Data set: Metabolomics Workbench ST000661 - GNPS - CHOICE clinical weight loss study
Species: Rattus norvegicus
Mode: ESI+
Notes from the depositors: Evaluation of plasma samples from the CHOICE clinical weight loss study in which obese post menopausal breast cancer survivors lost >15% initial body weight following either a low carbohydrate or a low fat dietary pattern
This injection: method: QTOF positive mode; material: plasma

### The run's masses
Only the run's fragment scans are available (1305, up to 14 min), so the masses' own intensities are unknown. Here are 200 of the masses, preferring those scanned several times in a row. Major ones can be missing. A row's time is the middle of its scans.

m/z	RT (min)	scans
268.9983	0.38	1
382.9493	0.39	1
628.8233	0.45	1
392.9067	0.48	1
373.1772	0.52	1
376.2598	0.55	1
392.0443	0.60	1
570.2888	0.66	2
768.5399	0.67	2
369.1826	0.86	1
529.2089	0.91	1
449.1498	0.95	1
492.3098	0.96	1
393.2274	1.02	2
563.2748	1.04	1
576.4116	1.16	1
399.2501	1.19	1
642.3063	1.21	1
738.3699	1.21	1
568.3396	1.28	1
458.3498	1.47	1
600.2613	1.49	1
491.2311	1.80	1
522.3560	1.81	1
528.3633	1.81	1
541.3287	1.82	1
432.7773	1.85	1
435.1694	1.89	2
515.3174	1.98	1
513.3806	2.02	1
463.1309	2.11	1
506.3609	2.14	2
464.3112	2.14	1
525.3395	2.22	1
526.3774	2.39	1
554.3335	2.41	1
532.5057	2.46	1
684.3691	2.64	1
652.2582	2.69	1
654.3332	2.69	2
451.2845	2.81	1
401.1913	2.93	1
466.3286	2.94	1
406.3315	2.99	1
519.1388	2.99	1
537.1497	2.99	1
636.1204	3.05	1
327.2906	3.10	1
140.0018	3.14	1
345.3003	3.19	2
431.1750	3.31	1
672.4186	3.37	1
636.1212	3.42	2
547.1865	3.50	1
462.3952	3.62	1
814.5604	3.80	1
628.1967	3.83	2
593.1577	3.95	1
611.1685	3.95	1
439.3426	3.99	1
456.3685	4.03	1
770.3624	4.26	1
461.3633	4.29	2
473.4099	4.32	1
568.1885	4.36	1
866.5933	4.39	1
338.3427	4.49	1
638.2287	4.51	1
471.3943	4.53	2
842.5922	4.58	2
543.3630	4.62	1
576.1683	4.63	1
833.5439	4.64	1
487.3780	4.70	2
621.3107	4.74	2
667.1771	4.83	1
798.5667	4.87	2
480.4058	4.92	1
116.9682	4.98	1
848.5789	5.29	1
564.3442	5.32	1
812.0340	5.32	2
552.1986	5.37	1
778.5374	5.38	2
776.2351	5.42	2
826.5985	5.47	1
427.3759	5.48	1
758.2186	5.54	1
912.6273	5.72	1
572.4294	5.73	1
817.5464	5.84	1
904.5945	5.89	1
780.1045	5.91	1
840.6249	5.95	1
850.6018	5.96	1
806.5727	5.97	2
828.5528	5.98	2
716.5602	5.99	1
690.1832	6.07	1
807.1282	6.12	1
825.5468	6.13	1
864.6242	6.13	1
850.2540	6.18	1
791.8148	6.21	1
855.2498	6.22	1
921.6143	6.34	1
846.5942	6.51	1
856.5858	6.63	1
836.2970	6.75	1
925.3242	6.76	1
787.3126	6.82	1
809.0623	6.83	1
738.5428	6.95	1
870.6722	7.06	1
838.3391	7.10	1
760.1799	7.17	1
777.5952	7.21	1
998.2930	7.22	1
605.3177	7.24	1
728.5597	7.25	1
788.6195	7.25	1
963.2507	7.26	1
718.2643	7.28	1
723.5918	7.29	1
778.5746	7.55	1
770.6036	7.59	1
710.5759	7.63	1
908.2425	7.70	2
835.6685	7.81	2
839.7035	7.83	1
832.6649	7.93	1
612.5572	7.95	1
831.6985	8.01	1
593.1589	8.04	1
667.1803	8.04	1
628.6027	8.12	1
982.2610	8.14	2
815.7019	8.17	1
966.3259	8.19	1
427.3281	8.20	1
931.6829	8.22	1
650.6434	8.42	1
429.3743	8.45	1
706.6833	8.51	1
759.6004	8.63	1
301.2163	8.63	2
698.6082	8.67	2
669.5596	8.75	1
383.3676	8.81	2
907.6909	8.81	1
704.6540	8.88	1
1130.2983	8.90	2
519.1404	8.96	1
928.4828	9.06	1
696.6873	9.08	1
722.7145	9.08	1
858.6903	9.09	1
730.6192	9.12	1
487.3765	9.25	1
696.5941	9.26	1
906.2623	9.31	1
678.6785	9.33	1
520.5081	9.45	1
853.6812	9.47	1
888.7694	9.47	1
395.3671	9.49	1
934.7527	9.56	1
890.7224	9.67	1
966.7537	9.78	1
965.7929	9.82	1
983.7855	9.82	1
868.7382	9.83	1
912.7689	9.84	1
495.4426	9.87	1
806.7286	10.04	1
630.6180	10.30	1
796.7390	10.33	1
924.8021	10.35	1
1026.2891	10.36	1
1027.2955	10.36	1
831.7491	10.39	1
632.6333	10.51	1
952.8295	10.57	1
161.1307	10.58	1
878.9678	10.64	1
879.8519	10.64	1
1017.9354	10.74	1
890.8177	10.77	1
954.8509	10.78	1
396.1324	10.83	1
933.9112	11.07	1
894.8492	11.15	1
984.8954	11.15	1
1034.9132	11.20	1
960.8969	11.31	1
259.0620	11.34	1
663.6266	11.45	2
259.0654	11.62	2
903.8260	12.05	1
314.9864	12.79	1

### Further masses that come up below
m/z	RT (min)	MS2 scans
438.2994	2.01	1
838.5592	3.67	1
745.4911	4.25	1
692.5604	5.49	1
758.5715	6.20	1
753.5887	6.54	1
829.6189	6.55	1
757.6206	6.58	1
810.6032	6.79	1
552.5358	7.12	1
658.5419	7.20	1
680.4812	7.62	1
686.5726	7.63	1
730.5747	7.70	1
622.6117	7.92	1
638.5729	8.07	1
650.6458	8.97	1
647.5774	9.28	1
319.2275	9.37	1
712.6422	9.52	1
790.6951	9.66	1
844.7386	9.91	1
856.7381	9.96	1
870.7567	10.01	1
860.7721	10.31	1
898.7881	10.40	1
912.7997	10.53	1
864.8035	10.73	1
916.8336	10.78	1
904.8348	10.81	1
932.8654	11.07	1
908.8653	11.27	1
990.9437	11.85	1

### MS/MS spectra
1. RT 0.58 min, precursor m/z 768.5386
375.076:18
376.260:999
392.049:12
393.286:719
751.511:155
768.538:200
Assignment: [2M+NH4]+ of C21H33N3O3; best candidate, uncertain: CC(C)(C)C(=O)Nc1cc(NC(=O)C(C)(C)C)cc(NC(=O)C(C)(C)C)c1. Another ion of the same compound would help confirm this.
Peak formulas, by exact mass: m/z 768.538 C42H70N7O6+ (precursor) | m/z 751.511 C42H67N6O6+ (loss of NH3) | m/z 393.286 C21H37N4O3+ | m/z 376.260 C21H34N3O3+

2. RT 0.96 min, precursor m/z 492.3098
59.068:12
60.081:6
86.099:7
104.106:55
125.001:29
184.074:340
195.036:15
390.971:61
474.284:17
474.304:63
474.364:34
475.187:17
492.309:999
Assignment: [M+H]+ of LPC 16:2, C24H46NO7P (rule-based lipid annotation). Double-bond position and branching are not determined.
Peak formulas, by exact mass: m/z 492.309 C24H47NO7P+ (precursor) | m/z 184.074 C5H15NO4P+ | m/z 125.001 C2H6O4P+ | m/z 104.106 C5H14NO+

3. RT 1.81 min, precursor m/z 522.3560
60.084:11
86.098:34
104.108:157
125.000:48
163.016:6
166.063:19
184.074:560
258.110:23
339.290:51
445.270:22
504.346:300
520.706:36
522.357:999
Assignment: Fragments are those of a lysophosphatidylcholine. Mass fits LPC 18:1, C26H52NO7P, as [M+H]+.
Peak formulas, by exact mass: m/z 522.357 C26H53NO7P+ (precursor) | m/z 504.346 C26H51NO6P+ (loss of H2O) | m/z 445.270 C23H42O6P+ | m/z 339.290 C21H39O3+ (loss of C5H14NO4P) | m/z 258.110 C8H21NO6P+ | m/z 184.074 C5H15NO4P+ | m/z 125.000 C2H6O4P+

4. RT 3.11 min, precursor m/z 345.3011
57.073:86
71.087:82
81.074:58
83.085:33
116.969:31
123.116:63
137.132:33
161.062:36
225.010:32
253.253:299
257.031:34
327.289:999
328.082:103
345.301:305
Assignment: Tentatively the lipid MG 17:0 (C20H40O4, [M+H]+). This scan alone may not settle the call.
Peak formulas, by exact mass: m/z 345.301 C20H41O4+ (precursor) | m/z 327.289 C20H39O3+ (loss of H2O) | m/z 253.253 C17H33O+ (loss of C3H8O3) | m/z 123.116 C9H15+

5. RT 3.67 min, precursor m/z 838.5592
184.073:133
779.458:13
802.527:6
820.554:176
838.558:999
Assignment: Likely the lipid PC 38:6;O2 (C46H80NO10P, [M+H]+).
Peak formulas, by exact mass: m/z 838.558 C46H81NO10P+ (precursor) | m/z 820.554 C46H79NO9P+ (loss of H2O) | m/z 184.073 C5H15NO4P+

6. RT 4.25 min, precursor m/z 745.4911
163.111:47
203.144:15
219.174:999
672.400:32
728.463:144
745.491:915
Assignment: [M+NH4]+ of C44H61N3O6; best candidate, uncertain: CC(C)(C)c1cc(Cn2c(=O)n(Cc3cc(C(C)(C)C)c(O)c(C(C)(C)C)c3)c(=O)n(Cc3cc(C(C)(C)C)c(O)c(C(C)(C)C)c3)c2=O)ccc1O.
Possible structures for C44H61N3O6 [M+NH4]+ (probability): CC(C)(C)c1cc(Cn2c(=O)n(Cc3cc(C(C)(C)C)c(O)c(C(C)(C)C)c3)c(=O)n(Cc3cc(C(C)(C)C)c(O)c(C(C)(C)C)c3)c2=O)ccc1O, p=0.67 | none of these, p=0.33
Peak formulas, by exact mass: m/z 745.491 C44H65N4O6+ (precursor) | m/z 728.463 C44H62N3O6+ (loss of NH3) | m/z 219.174 C15H23O+ | m/z 163.111 C11H15O+

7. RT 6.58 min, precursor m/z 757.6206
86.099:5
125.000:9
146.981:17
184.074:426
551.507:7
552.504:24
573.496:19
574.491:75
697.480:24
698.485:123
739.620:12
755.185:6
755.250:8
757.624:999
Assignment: [M+H]+ of SM 38:2;O2, C43H85N2O6P.
Peak formulas, by exact mass: m/z 757.624 C43H86N2O6P+ (precursor) | m/z 184.074 C5H15NO4P+

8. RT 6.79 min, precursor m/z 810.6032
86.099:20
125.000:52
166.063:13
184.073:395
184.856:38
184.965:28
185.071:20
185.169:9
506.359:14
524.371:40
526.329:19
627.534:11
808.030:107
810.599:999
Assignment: phosphatidylcholine; PC 38:4; C46H84NO8P; [M+H]+.
Peak formulas, by exact mass: m/z 810.599 C46H85NO8P+ (precursor) | m/z 526.329 C28H49NO6P+ | m/z 524.371 C26H55NO7P+ | m/z 184.073 C5H15NO4P+ | m/z 125.000 C2H6O4P+

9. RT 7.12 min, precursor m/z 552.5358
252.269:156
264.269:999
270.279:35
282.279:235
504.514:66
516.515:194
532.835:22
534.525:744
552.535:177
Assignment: ceramide; Cer 18:1;O2/17:0; C35H69NO3; [M+H]+. Double-bond positions are not determined.
Peak formulas, by exact mass: m/z 552.535 C35H70NO3+ (precursor) | m/z 534.525 C35H68NO2+ (loss of H2O) | m/z 516.515 C35H66NO+ (loss of 2 H2O) | m/z 504.514 C34H66NO+ (loss of CH4O2) | m/z 282.279 C18H36NO+ | m/z 264.269 C18H34N+ | m/z 252.269 C17H34N+

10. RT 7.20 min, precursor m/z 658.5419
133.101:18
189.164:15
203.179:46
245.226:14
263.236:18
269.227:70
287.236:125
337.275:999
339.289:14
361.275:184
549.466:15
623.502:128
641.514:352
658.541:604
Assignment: diacylglycerol; DG 18:2_20:4; C41H68O5; [M+NH4]+.
Peak formulas, by exact mass: m/z 658.541 C41H72NO5+ (precursor) | m/z 641.514 C41H69O5+ (loss of NH3) | m/z 623.502 C41H67O4+ (loss of H2O + NH3) | m/z 361.275 C23H37O3+ | m/z 337.275 C21H37O3+ | m/z 287.236 C20H31O+ | m/z 269.227 C20H29+ | m/z 203.179 C15H23+

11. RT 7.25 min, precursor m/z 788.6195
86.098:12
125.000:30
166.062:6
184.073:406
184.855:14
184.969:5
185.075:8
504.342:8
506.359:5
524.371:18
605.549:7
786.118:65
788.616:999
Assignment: PC 36:1, C44H86NO8P, [M+H]+; phosphatidylcholine by its class-specific fragments.
Peak formulas, by exact mass: m/z 788.616 C44H87NO8P+ (precursor) | m/z 524.371 C26H55NO7P+ | m/z 184.073 C5H15NO4P+ | m/z 125.000 C2H6O4P+

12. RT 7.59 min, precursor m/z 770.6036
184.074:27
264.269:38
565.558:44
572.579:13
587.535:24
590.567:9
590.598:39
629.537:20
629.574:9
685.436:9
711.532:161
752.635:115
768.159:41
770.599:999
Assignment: Tentatively the lipid PC O-34:0 (C42H86NO7P, [M+Na]+). This scan alone may not settle the call.
Peak formulas, by exact mass: m/z 770.599 C42H86NNaO7P+ (precursor) | m/z 711.532 C39H77NaO7P+ (loss of C3H9N) | m/z 572.579 C39H74NO+ | m/z 565.558 C37H73O3+ | m/z 264.269 C18H34N+

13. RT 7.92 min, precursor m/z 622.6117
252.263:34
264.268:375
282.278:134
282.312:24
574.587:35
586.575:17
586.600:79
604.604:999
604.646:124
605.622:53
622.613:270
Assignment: Lipid: Cer 18:1;O2/22:0 (C40H79NO3, [M+H]+). Double-bond positions are not determined.
Peak formulas, by exact mass: m/z 622.613 C40H80NO3+ (precursor) | m/z 604.604 C40H78NO2+ (loss of H2O) | m/z 264.268 C18H34N+

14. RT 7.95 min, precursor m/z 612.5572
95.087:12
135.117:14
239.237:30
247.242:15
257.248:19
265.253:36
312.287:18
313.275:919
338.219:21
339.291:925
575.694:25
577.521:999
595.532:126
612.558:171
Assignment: DG 16:0_18:1, C37H70O5, [M+NH4]+; diacylglycerol by its class-specific fragments. Double-bond positions are not determined.
Peak formulas, by exact mass: m/z 612.558 C37H74NO5+ (precursor) | m/z 595.532 C37H71O5+ (loss of NH3) | m/z 577.521 C37H69O4+ (loss of H2O + NH3) | m/z 339.291 C21H39O3+ | m/z 313.275 C19H37O3+

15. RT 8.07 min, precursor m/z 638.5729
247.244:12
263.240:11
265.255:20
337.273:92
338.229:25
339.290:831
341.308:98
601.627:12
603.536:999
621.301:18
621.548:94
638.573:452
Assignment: Lipid: DG 18:1_18:1 (C39H72O5, [M+NH4]+).
Peak formulas, by exact mass: m/z 638.573 C39H76NO5+ (precursor) | m/z 621.548 C39H73O5+ (loss of NH3) | m/z 603.536 C39H71O4+ (loss of H2O + NH3) | m/z 339.290 C21H39O3+ | m/z 337.273 C21H37O3+

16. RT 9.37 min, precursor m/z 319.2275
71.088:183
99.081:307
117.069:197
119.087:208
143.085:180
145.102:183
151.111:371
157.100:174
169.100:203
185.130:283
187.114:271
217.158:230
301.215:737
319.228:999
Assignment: Tentatively the lipid FA 20:5;O (C20H30O3, [M+H]+).
Peak formulas, by exact mass: m/z 319.228 C20H31O3+ (precursor) | m/z 301.215 C20H29O2+ (loss of H2O) | m/z 217.158 C15H21O+ (loss of C5H10O2) | m/z 157.100 C12H13+ (loss of C8H18O3) | m/z 151.111 C10H15O+ (loss of C10H16O2) | m/z 145.102 C11H13+ (loss of C9H18O3) | m/z 143.085 C11H11+ (loss of C9H20O3) | m/z 117.069 C9H9+ | m/z 99.081 C6H11O+

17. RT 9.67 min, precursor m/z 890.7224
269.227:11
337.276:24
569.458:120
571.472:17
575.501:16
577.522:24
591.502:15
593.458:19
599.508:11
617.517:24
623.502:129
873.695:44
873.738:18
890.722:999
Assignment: Level 3: TG 54:9 | C57H92O6 | [M+NH4]+.
Peak formulas, by exact mass: m/z 890.722 C57H96NO6+ (precursor) | m/z 873.695 C57H93O6+ (loss of NH3) | m/z 623.502 C41H67O4+ | m/z 593.458 C39H61O4+ | m/z 577.522 C37H69O4+ | m/z 575.501 C37H67O4+ | m/z 571.472 C37H63O4+ | m/z 569.458 C37H61O4+ | m/z 337.276 C21H37O3+ | m/z 269.227 C20H29+

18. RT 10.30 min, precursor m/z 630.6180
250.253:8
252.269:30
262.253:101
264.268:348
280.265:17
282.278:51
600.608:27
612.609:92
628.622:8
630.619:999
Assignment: The fragments point to ceramide: Cer 18:1;O2/24:1, C42H81NO3, [M+H-H2O]+. Double-bond positions are not determined.
Peak formulas, by exact mass: m/z 630.619 C42H80NO2+ (precursor) | m/z 612.609 C42H78NO+ (loss of H2O) | m/z 600.608 C41H78NO+ (loss of CH2O) | m/z 282.278 C18H36NO+ | m/z 280.265 C18H34NO+ | m/z 264.268 C18H34N+ | m/z 262.253 C18H32N+ | m/z 252.269 C17H34N+

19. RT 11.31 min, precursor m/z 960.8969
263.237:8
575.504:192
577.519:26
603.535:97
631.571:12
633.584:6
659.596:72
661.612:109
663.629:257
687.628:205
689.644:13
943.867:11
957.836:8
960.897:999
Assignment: triacylglycerol; TG 58:2; C61H114O6; [M+NH4]+.
Peak formulas, by exact mass: m/z 960.897 C61H118NO6+ (precursor) | m/z 943.867 C61H115O6+ (loss of NH3) | m/z 689.644 C45H85O4+ | m/z 687.628 C45H83O4+ | m/z 663.629 C43H83O4+ | m/z 661.612 C43H81O4+ | m/z 659.596 C43H79O4+ | m/z 603.535 C39H71O4+ | m/z 577.519 C37H69O4+ | m/z 575.504 C37H67O4+

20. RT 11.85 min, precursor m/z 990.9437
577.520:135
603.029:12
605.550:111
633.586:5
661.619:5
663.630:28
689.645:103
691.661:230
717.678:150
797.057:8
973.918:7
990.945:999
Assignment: Level 3: TG 60:1 | C63H120O6 | [M+NH4]+. Sum composition; the individual chains are not resolved.
Peak formulas, by exact mass: m/z 990.945 C63H124NO6+ (precursor) | m/z 717.678 C47H89O4+ | m/z 691.661 C45H87O4+ | m/z 689.645 C45H85O4+ | m/z 663.630 C43H83O4+ | m/z 605.550 C39H73O4+ | m/z 577.520 C37H69O4+

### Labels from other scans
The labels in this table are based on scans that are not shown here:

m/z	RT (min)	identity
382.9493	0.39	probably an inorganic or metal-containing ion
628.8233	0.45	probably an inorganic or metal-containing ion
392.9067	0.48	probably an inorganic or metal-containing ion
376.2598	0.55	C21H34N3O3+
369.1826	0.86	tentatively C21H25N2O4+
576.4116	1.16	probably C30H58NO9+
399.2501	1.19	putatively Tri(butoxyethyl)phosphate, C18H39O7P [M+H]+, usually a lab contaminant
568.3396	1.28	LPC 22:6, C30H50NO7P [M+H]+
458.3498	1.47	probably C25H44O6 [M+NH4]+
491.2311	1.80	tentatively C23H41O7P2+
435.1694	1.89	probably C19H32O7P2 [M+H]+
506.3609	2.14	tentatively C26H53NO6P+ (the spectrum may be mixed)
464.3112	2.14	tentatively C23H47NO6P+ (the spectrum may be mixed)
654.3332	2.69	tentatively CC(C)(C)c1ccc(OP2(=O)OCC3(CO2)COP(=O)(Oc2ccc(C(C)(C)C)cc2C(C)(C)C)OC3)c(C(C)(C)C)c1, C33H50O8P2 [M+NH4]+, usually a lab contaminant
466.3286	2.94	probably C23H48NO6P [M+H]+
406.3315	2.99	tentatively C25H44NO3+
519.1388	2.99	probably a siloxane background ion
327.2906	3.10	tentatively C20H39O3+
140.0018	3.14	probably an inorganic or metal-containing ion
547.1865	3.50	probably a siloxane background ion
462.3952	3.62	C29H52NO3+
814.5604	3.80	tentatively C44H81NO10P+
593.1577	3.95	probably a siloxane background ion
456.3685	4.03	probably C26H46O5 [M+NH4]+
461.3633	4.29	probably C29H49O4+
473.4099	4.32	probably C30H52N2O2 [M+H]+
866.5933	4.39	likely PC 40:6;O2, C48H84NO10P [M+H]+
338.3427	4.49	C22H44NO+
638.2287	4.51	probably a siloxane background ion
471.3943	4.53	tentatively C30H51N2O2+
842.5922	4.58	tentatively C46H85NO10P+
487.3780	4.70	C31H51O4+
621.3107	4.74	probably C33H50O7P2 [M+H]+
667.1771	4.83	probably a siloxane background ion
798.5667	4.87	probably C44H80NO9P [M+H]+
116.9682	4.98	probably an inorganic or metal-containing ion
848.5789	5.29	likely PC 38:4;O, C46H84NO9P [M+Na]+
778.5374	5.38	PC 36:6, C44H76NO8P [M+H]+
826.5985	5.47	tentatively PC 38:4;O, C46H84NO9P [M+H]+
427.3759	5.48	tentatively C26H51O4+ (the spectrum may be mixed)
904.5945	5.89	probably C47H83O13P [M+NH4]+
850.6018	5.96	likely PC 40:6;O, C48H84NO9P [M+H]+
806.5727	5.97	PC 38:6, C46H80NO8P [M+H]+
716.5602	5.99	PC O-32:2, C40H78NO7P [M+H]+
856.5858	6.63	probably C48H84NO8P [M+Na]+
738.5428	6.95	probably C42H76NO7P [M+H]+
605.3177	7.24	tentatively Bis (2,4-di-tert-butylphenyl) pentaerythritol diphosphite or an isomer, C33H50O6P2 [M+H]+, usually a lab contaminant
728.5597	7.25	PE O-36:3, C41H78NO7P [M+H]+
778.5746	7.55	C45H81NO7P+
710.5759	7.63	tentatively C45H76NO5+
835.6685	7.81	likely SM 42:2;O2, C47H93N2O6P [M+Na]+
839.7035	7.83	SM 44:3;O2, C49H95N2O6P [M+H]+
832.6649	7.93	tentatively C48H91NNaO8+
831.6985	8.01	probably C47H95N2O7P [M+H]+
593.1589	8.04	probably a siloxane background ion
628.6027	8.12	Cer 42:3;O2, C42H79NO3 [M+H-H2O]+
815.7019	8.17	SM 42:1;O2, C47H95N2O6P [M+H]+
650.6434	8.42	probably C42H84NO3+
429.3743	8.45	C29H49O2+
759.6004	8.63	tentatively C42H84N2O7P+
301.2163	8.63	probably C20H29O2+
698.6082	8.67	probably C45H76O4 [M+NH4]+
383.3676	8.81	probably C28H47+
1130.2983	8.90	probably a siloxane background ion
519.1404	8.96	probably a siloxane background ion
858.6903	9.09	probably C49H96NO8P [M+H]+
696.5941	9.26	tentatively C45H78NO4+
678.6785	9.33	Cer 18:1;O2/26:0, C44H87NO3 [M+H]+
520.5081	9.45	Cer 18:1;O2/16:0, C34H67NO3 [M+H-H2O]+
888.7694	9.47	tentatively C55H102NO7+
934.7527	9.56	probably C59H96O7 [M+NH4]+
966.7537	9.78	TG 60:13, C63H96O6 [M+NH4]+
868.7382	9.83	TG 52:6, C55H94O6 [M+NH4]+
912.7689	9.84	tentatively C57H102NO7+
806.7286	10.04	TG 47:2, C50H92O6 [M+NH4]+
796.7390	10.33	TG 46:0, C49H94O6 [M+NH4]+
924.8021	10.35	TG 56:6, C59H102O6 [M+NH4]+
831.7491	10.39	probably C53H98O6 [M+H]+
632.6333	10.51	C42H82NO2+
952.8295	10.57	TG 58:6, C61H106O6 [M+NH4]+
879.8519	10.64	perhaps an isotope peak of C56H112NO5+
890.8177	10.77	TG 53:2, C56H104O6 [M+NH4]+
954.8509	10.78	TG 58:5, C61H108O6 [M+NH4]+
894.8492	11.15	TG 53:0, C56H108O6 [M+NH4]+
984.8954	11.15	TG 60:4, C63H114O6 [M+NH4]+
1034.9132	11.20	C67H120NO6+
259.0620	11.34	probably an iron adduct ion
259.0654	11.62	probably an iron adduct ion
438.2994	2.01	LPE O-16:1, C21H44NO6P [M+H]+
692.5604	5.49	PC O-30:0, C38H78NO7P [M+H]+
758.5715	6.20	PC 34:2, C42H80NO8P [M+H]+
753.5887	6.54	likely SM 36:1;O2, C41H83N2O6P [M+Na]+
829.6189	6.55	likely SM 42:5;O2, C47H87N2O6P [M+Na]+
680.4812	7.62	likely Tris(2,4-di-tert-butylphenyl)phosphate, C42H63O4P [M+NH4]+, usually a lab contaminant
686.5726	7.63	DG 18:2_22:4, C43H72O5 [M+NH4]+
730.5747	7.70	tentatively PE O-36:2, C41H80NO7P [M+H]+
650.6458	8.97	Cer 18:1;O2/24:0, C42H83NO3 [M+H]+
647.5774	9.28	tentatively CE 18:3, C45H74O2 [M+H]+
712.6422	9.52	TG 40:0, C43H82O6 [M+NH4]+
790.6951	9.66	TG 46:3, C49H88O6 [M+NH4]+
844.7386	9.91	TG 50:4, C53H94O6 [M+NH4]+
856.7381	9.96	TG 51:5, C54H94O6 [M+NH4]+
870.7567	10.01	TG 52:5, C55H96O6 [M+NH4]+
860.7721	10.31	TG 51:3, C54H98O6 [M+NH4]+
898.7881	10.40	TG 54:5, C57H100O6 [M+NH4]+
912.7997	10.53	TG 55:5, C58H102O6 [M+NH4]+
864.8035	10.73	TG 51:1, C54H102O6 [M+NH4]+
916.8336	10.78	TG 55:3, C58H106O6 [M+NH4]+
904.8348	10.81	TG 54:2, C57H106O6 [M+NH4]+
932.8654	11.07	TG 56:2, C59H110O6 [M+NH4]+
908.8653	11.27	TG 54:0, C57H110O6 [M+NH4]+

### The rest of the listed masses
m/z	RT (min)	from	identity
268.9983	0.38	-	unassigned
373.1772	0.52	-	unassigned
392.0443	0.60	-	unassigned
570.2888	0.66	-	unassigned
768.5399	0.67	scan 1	tentatively CC(C)(C)C(=O)Nc1cc(NC(=O)C(C)(C)C)cc(NC(=O)C(C)(C)C)c1, C21H33N3O3 [2M+NH4]+, usually a lab contaminant
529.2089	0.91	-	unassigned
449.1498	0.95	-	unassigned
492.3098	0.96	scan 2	LPC 16:2, C24H46NO7P [M+H]+
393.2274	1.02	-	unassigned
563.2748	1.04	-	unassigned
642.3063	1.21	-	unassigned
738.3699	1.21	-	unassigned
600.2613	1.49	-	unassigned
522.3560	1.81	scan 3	LPC 18:1, C26H52NO7P [M+H]+
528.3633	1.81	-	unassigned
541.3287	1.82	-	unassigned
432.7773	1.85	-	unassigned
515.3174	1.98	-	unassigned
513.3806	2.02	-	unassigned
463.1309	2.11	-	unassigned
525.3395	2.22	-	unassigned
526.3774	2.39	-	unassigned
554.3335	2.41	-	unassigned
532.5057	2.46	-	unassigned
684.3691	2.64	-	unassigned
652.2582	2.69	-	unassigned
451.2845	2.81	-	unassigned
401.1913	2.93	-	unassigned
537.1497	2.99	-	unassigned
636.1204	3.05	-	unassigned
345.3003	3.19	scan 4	tentatively MG 17:0, C20H40O4 [M+H]+
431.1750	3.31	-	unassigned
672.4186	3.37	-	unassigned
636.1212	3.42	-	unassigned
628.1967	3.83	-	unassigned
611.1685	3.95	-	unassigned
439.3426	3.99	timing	probably [M+H]+ of the molecule that gives 456.3685 (C26H46O5)
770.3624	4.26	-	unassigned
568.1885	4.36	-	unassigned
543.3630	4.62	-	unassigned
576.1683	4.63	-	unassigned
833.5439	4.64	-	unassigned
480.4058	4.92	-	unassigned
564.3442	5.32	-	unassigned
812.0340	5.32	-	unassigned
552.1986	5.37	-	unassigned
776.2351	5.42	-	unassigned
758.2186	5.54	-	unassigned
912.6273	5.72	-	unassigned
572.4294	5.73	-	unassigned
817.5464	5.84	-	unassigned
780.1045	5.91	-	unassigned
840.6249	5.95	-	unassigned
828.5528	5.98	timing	probably [M+Na]+ of the molecule that gives 806.5727 (PC 38:6)
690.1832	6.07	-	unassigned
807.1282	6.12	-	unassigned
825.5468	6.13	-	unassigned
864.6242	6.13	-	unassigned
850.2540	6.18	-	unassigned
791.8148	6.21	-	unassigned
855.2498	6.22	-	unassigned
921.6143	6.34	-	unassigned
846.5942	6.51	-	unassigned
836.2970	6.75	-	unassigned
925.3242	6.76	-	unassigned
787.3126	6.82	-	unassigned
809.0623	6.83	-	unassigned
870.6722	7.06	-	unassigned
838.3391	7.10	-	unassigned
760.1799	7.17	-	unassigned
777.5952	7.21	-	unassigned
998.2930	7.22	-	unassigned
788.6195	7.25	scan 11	PC 36:1, C44H86NO8P [M+H]+
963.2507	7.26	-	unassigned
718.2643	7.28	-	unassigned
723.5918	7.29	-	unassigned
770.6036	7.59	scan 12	tentatively PC O-34:0, C42H86NO7P [M+Na]+
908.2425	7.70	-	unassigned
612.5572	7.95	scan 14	DG 16:0_18:1, C37H70O5 [M+NH4]+
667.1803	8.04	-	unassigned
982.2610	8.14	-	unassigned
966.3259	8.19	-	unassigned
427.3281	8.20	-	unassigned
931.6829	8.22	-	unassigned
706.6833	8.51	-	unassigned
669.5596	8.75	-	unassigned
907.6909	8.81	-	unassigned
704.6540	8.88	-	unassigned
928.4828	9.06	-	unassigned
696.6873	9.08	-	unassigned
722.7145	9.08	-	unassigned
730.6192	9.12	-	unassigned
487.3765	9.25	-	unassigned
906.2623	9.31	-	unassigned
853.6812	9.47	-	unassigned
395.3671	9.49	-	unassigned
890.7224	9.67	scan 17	TG 54:9, C57H92O6 [M+NH4]+
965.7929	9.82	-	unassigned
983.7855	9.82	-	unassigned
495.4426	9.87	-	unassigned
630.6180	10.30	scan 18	Cer 18:1;O2/24:1, C42H81NO3 [M+H-H2O]+
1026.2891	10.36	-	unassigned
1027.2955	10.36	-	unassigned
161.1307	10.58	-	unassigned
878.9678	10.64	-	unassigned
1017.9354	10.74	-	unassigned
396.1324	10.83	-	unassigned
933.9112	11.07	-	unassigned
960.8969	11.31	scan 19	TG 58:2, C61H114O6 [M+NH4]+
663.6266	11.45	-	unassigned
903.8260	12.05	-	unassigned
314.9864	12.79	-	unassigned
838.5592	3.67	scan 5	likely PC 38:6;O2, C46H80NO10P [M+H]+
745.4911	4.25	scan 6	tentatively CC(C)(C)c1cc(Cn2c(=O)n(Cc3cc(C(C)(C)C)c(O)c(C(C)(C)C)c3)c(=O)n(Cc3cc(C(C)(C)C)c(O)c(C(C)(C)C)c3)c2=O)ccc1O, C44H61N3O6 [M+NH4]+, usually a lab contaminant
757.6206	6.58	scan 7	SM 38:2;O2, C43H85N2O6P [M+H]+
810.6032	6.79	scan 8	PC 38:4, C46H84NO8P [M+H]+
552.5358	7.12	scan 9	Cer 18:1;O2/17:0, C35H69NO3 [M+H]+
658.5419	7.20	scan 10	DG 18:2_20:4, C41H68O5 [M+NH4]+
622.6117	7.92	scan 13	Cer 18:1;O2/22:0, C40H79NO3 [M+H]+
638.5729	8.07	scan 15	DG 18:1_18:1, C39H72O5 [M+NH4]+
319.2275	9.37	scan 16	tentatively FA 20:5;O, C20H30O3 [M+H]+
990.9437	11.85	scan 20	TG 60:1, C63H120O6 [M+NH4]+

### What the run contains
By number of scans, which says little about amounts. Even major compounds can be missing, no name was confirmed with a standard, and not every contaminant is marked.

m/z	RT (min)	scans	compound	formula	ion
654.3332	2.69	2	tentatively CC(C)(C)c1ccc(OP2(=O)OCC3(CO2)COP(=O)(Oc2ccc(C(C)(C)C)cc2C(C)(C)C)OC3)c(C(C)(C)C)c1, usually a lab contaminant	C33H50O8P2	[M+NH4]+
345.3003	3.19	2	tentatively MG 17:0	C20H40O4	[M+H]+
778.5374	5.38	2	PC 36:6	C44H76NO8P	[M+H]+
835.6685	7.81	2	likely SM 42:2;O2	C47H93N2O6P	[M+Na]+
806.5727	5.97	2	PC 38:6	C46H80NO8P	[M+H]+
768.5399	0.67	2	tentatively CC(C)(C)C(=O)Nc1cc(NC(=O)C(C)(C)C)cc(NC(=O)C(C)(C)C)c1, usually a lab contaminant	C21H33N3O3	[2M+NH4]+
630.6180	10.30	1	Cer 18:1;O2/24:1	C42H81NO3	[M+H-H2O]+
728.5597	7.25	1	PE O-36:3	C41H78NO7P	[M+H]+
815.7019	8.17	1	SM 42:1;O2	C47H95N2O6P	[M+H]+
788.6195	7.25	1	PC 36:1	C44H86NO8P	[M+H]+
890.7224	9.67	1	TG 54:9	C57H92O6	[M+NH4]+
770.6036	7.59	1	tentatively PC O-34:0	C42H86NO7P	[M+Na]+
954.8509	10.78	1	TG 58:5	C61H108O6	[M+NH4]+
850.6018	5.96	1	likely PC 40:6;O	C48H84NO9P	[M+H]+
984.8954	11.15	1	TG 60:4	C63H114O6	[M+NH4]+
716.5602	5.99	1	PC O-32:2	C40H78NO7P	[M+H]+
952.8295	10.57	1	TG 58:6	C61H106O6	[M+NH4]+
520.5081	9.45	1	Cer 18:1;O2/16:0	C34H67NO3	[M+H-H2O]+
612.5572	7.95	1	DG 16:0_18:1	C37H70O5	[M+NH4]+
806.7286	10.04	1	TG 47:2	C50H92O6	[M+NH4]+
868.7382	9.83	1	TG 52:6	C55H94O6	[M+NH4]+
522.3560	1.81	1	LPC 18:1	C26H52NO7P	[M+H]+
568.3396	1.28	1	LPC 22:6	C30H50NO7P	[M+H]+
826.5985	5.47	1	tentatively PC 38:4;O	C46H84NO9P	[M+H]+
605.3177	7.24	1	tentatively Bis (2,4-di-tert-butylphenyl) pentaerythritol diphosphite or an isomer, usually a lab contaminant	C33H50O6P2	[M+H]+
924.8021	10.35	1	TG 56:6	C59H102O6	[M+NH4]+
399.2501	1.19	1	putatively Tri(butoxyethyl)phosphate, usually a lab contaminant	C18H39O7P	[M+H]+
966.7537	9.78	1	TG 60:13	C63H96O6	[M+NH4]+
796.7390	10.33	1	TG 46:0	C49H94O6	[M+NH4]+
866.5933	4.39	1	likely PC 40:6;O2	C48H84NO10P	[M+H]+
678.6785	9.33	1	Cer 18:1;O2/26:0	C44H87NO3	[M+H]+
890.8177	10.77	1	TG 53:2	C56H104O6	[M+NH4]+
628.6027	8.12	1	Cer 42:3;O2	C42H79NO3	[M+H-H2O]+
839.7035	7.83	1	SM 44:3;O2	C49H95N2O6P	[M+H]+
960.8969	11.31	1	TG 58:2	C61H114O6	[M+NH4]+
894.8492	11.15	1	TG 53:0	C56H108O6	[M+NH4]+
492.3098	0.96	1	LPC 16:2	C24H46NO7P	[M+H]+
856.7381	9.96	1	TG 51:5	C54H94O6	[M+NH4]+
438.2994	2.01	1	LPE O-16:1	C21H44NO6P	[M+H]+
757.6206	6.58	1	SM 38:2;O2	C43H85N2O6P	[M+H]+
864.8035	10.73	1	TG 51:1	C54H102O6	[M+NH4]+
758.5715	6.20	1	PC 34:2	C42H80NO8P	[M+H]+
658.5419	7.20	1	DG 18:2_20:4	C41H68O5	[M+NH4]+
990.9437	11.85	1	TG 60:1	C63H120O6	[M+NH4]+
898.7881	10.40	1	TG 54:5	C57H100O6	[M+NH4]+
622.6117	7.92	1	Cer 18:1;O2/22:0	C40H79NO3	[M+H]+
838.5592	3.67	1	likely PC 38:6;O2	C46H80NO10P	[M+H]+
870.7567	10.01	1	TG 52:5	C55H96O6	[M+NH4]+
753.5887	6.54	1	likely SM 36:1;O2	C41H83N2O6P	[M+Na]+
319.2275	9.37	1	tentatively FA 20:5;O	C20H30O3	[M+H]+
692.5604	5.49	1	PC O-30:0	C38H78NO7P	[M+H]+
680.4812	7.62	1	likely Tris(2,4-di-tert-butylphenyl)phosphate, usually a lab contaminant	C42H63O4P	[M+NH4]+
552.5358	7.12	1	Cer 18:1;O2/17:0	C35H69NO3	[M+H]+
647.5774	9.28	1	tentatively CE 18:3	C45H74O2	[M+H]+
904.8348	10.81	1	TG 54:2	C57H106O6	[M+NH4]+
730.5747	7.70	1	tentatively PE O-36:2	C41H80NO7P	[M+H]+
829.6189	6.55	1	likely SM 42:5;O2	C47H87N2O6P	[M+Na]+
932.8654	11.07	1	TG 56:2	C59H110O6	[M+NH4]+
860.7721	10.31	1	TG 51:3	C54H98O6	[M+NH4]+
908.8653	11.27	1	TG 54:0	C57H110O6	[M+NH4]+
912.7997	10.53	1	TG 55:5	C58H102O6	[M+NH4]+
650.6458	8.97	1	Cer 18:1;O2/24:0	C42H83NO3	[M+H]+
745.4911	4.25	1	tentatively CC(C)(C)c1cc(Cn2c(=O)n(Cc3cc(C(C)(C)C)c(O)c(C(C)(C)C)c3)c(=O)n(Cc3cc(C(C)(C)C)c(O)c(C(C)(C)C)c3)c2=O)ccc1O, usually a lab contaminant	C44H61N3O6	[M+NH4]+
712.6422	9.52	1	TG 40:0	C43H82O6	[M+NH4]+
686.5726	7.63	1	DG 18:2_22:4	C43H72O5	[M+NH4]+
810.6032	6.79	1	PC 38:4	C46H84NO8P	[M+H]+
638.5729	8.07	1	DG 18:1_18:1	C39H72O5	[M+NH4]+
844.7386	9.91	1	TG 50:4	C53H94O6	[M+NH4]+
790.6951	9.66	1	TG 46:3	C49H88O6	[M+NH4]+
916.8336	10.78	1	TG 55:3	C58H106O6	[M+NH4]+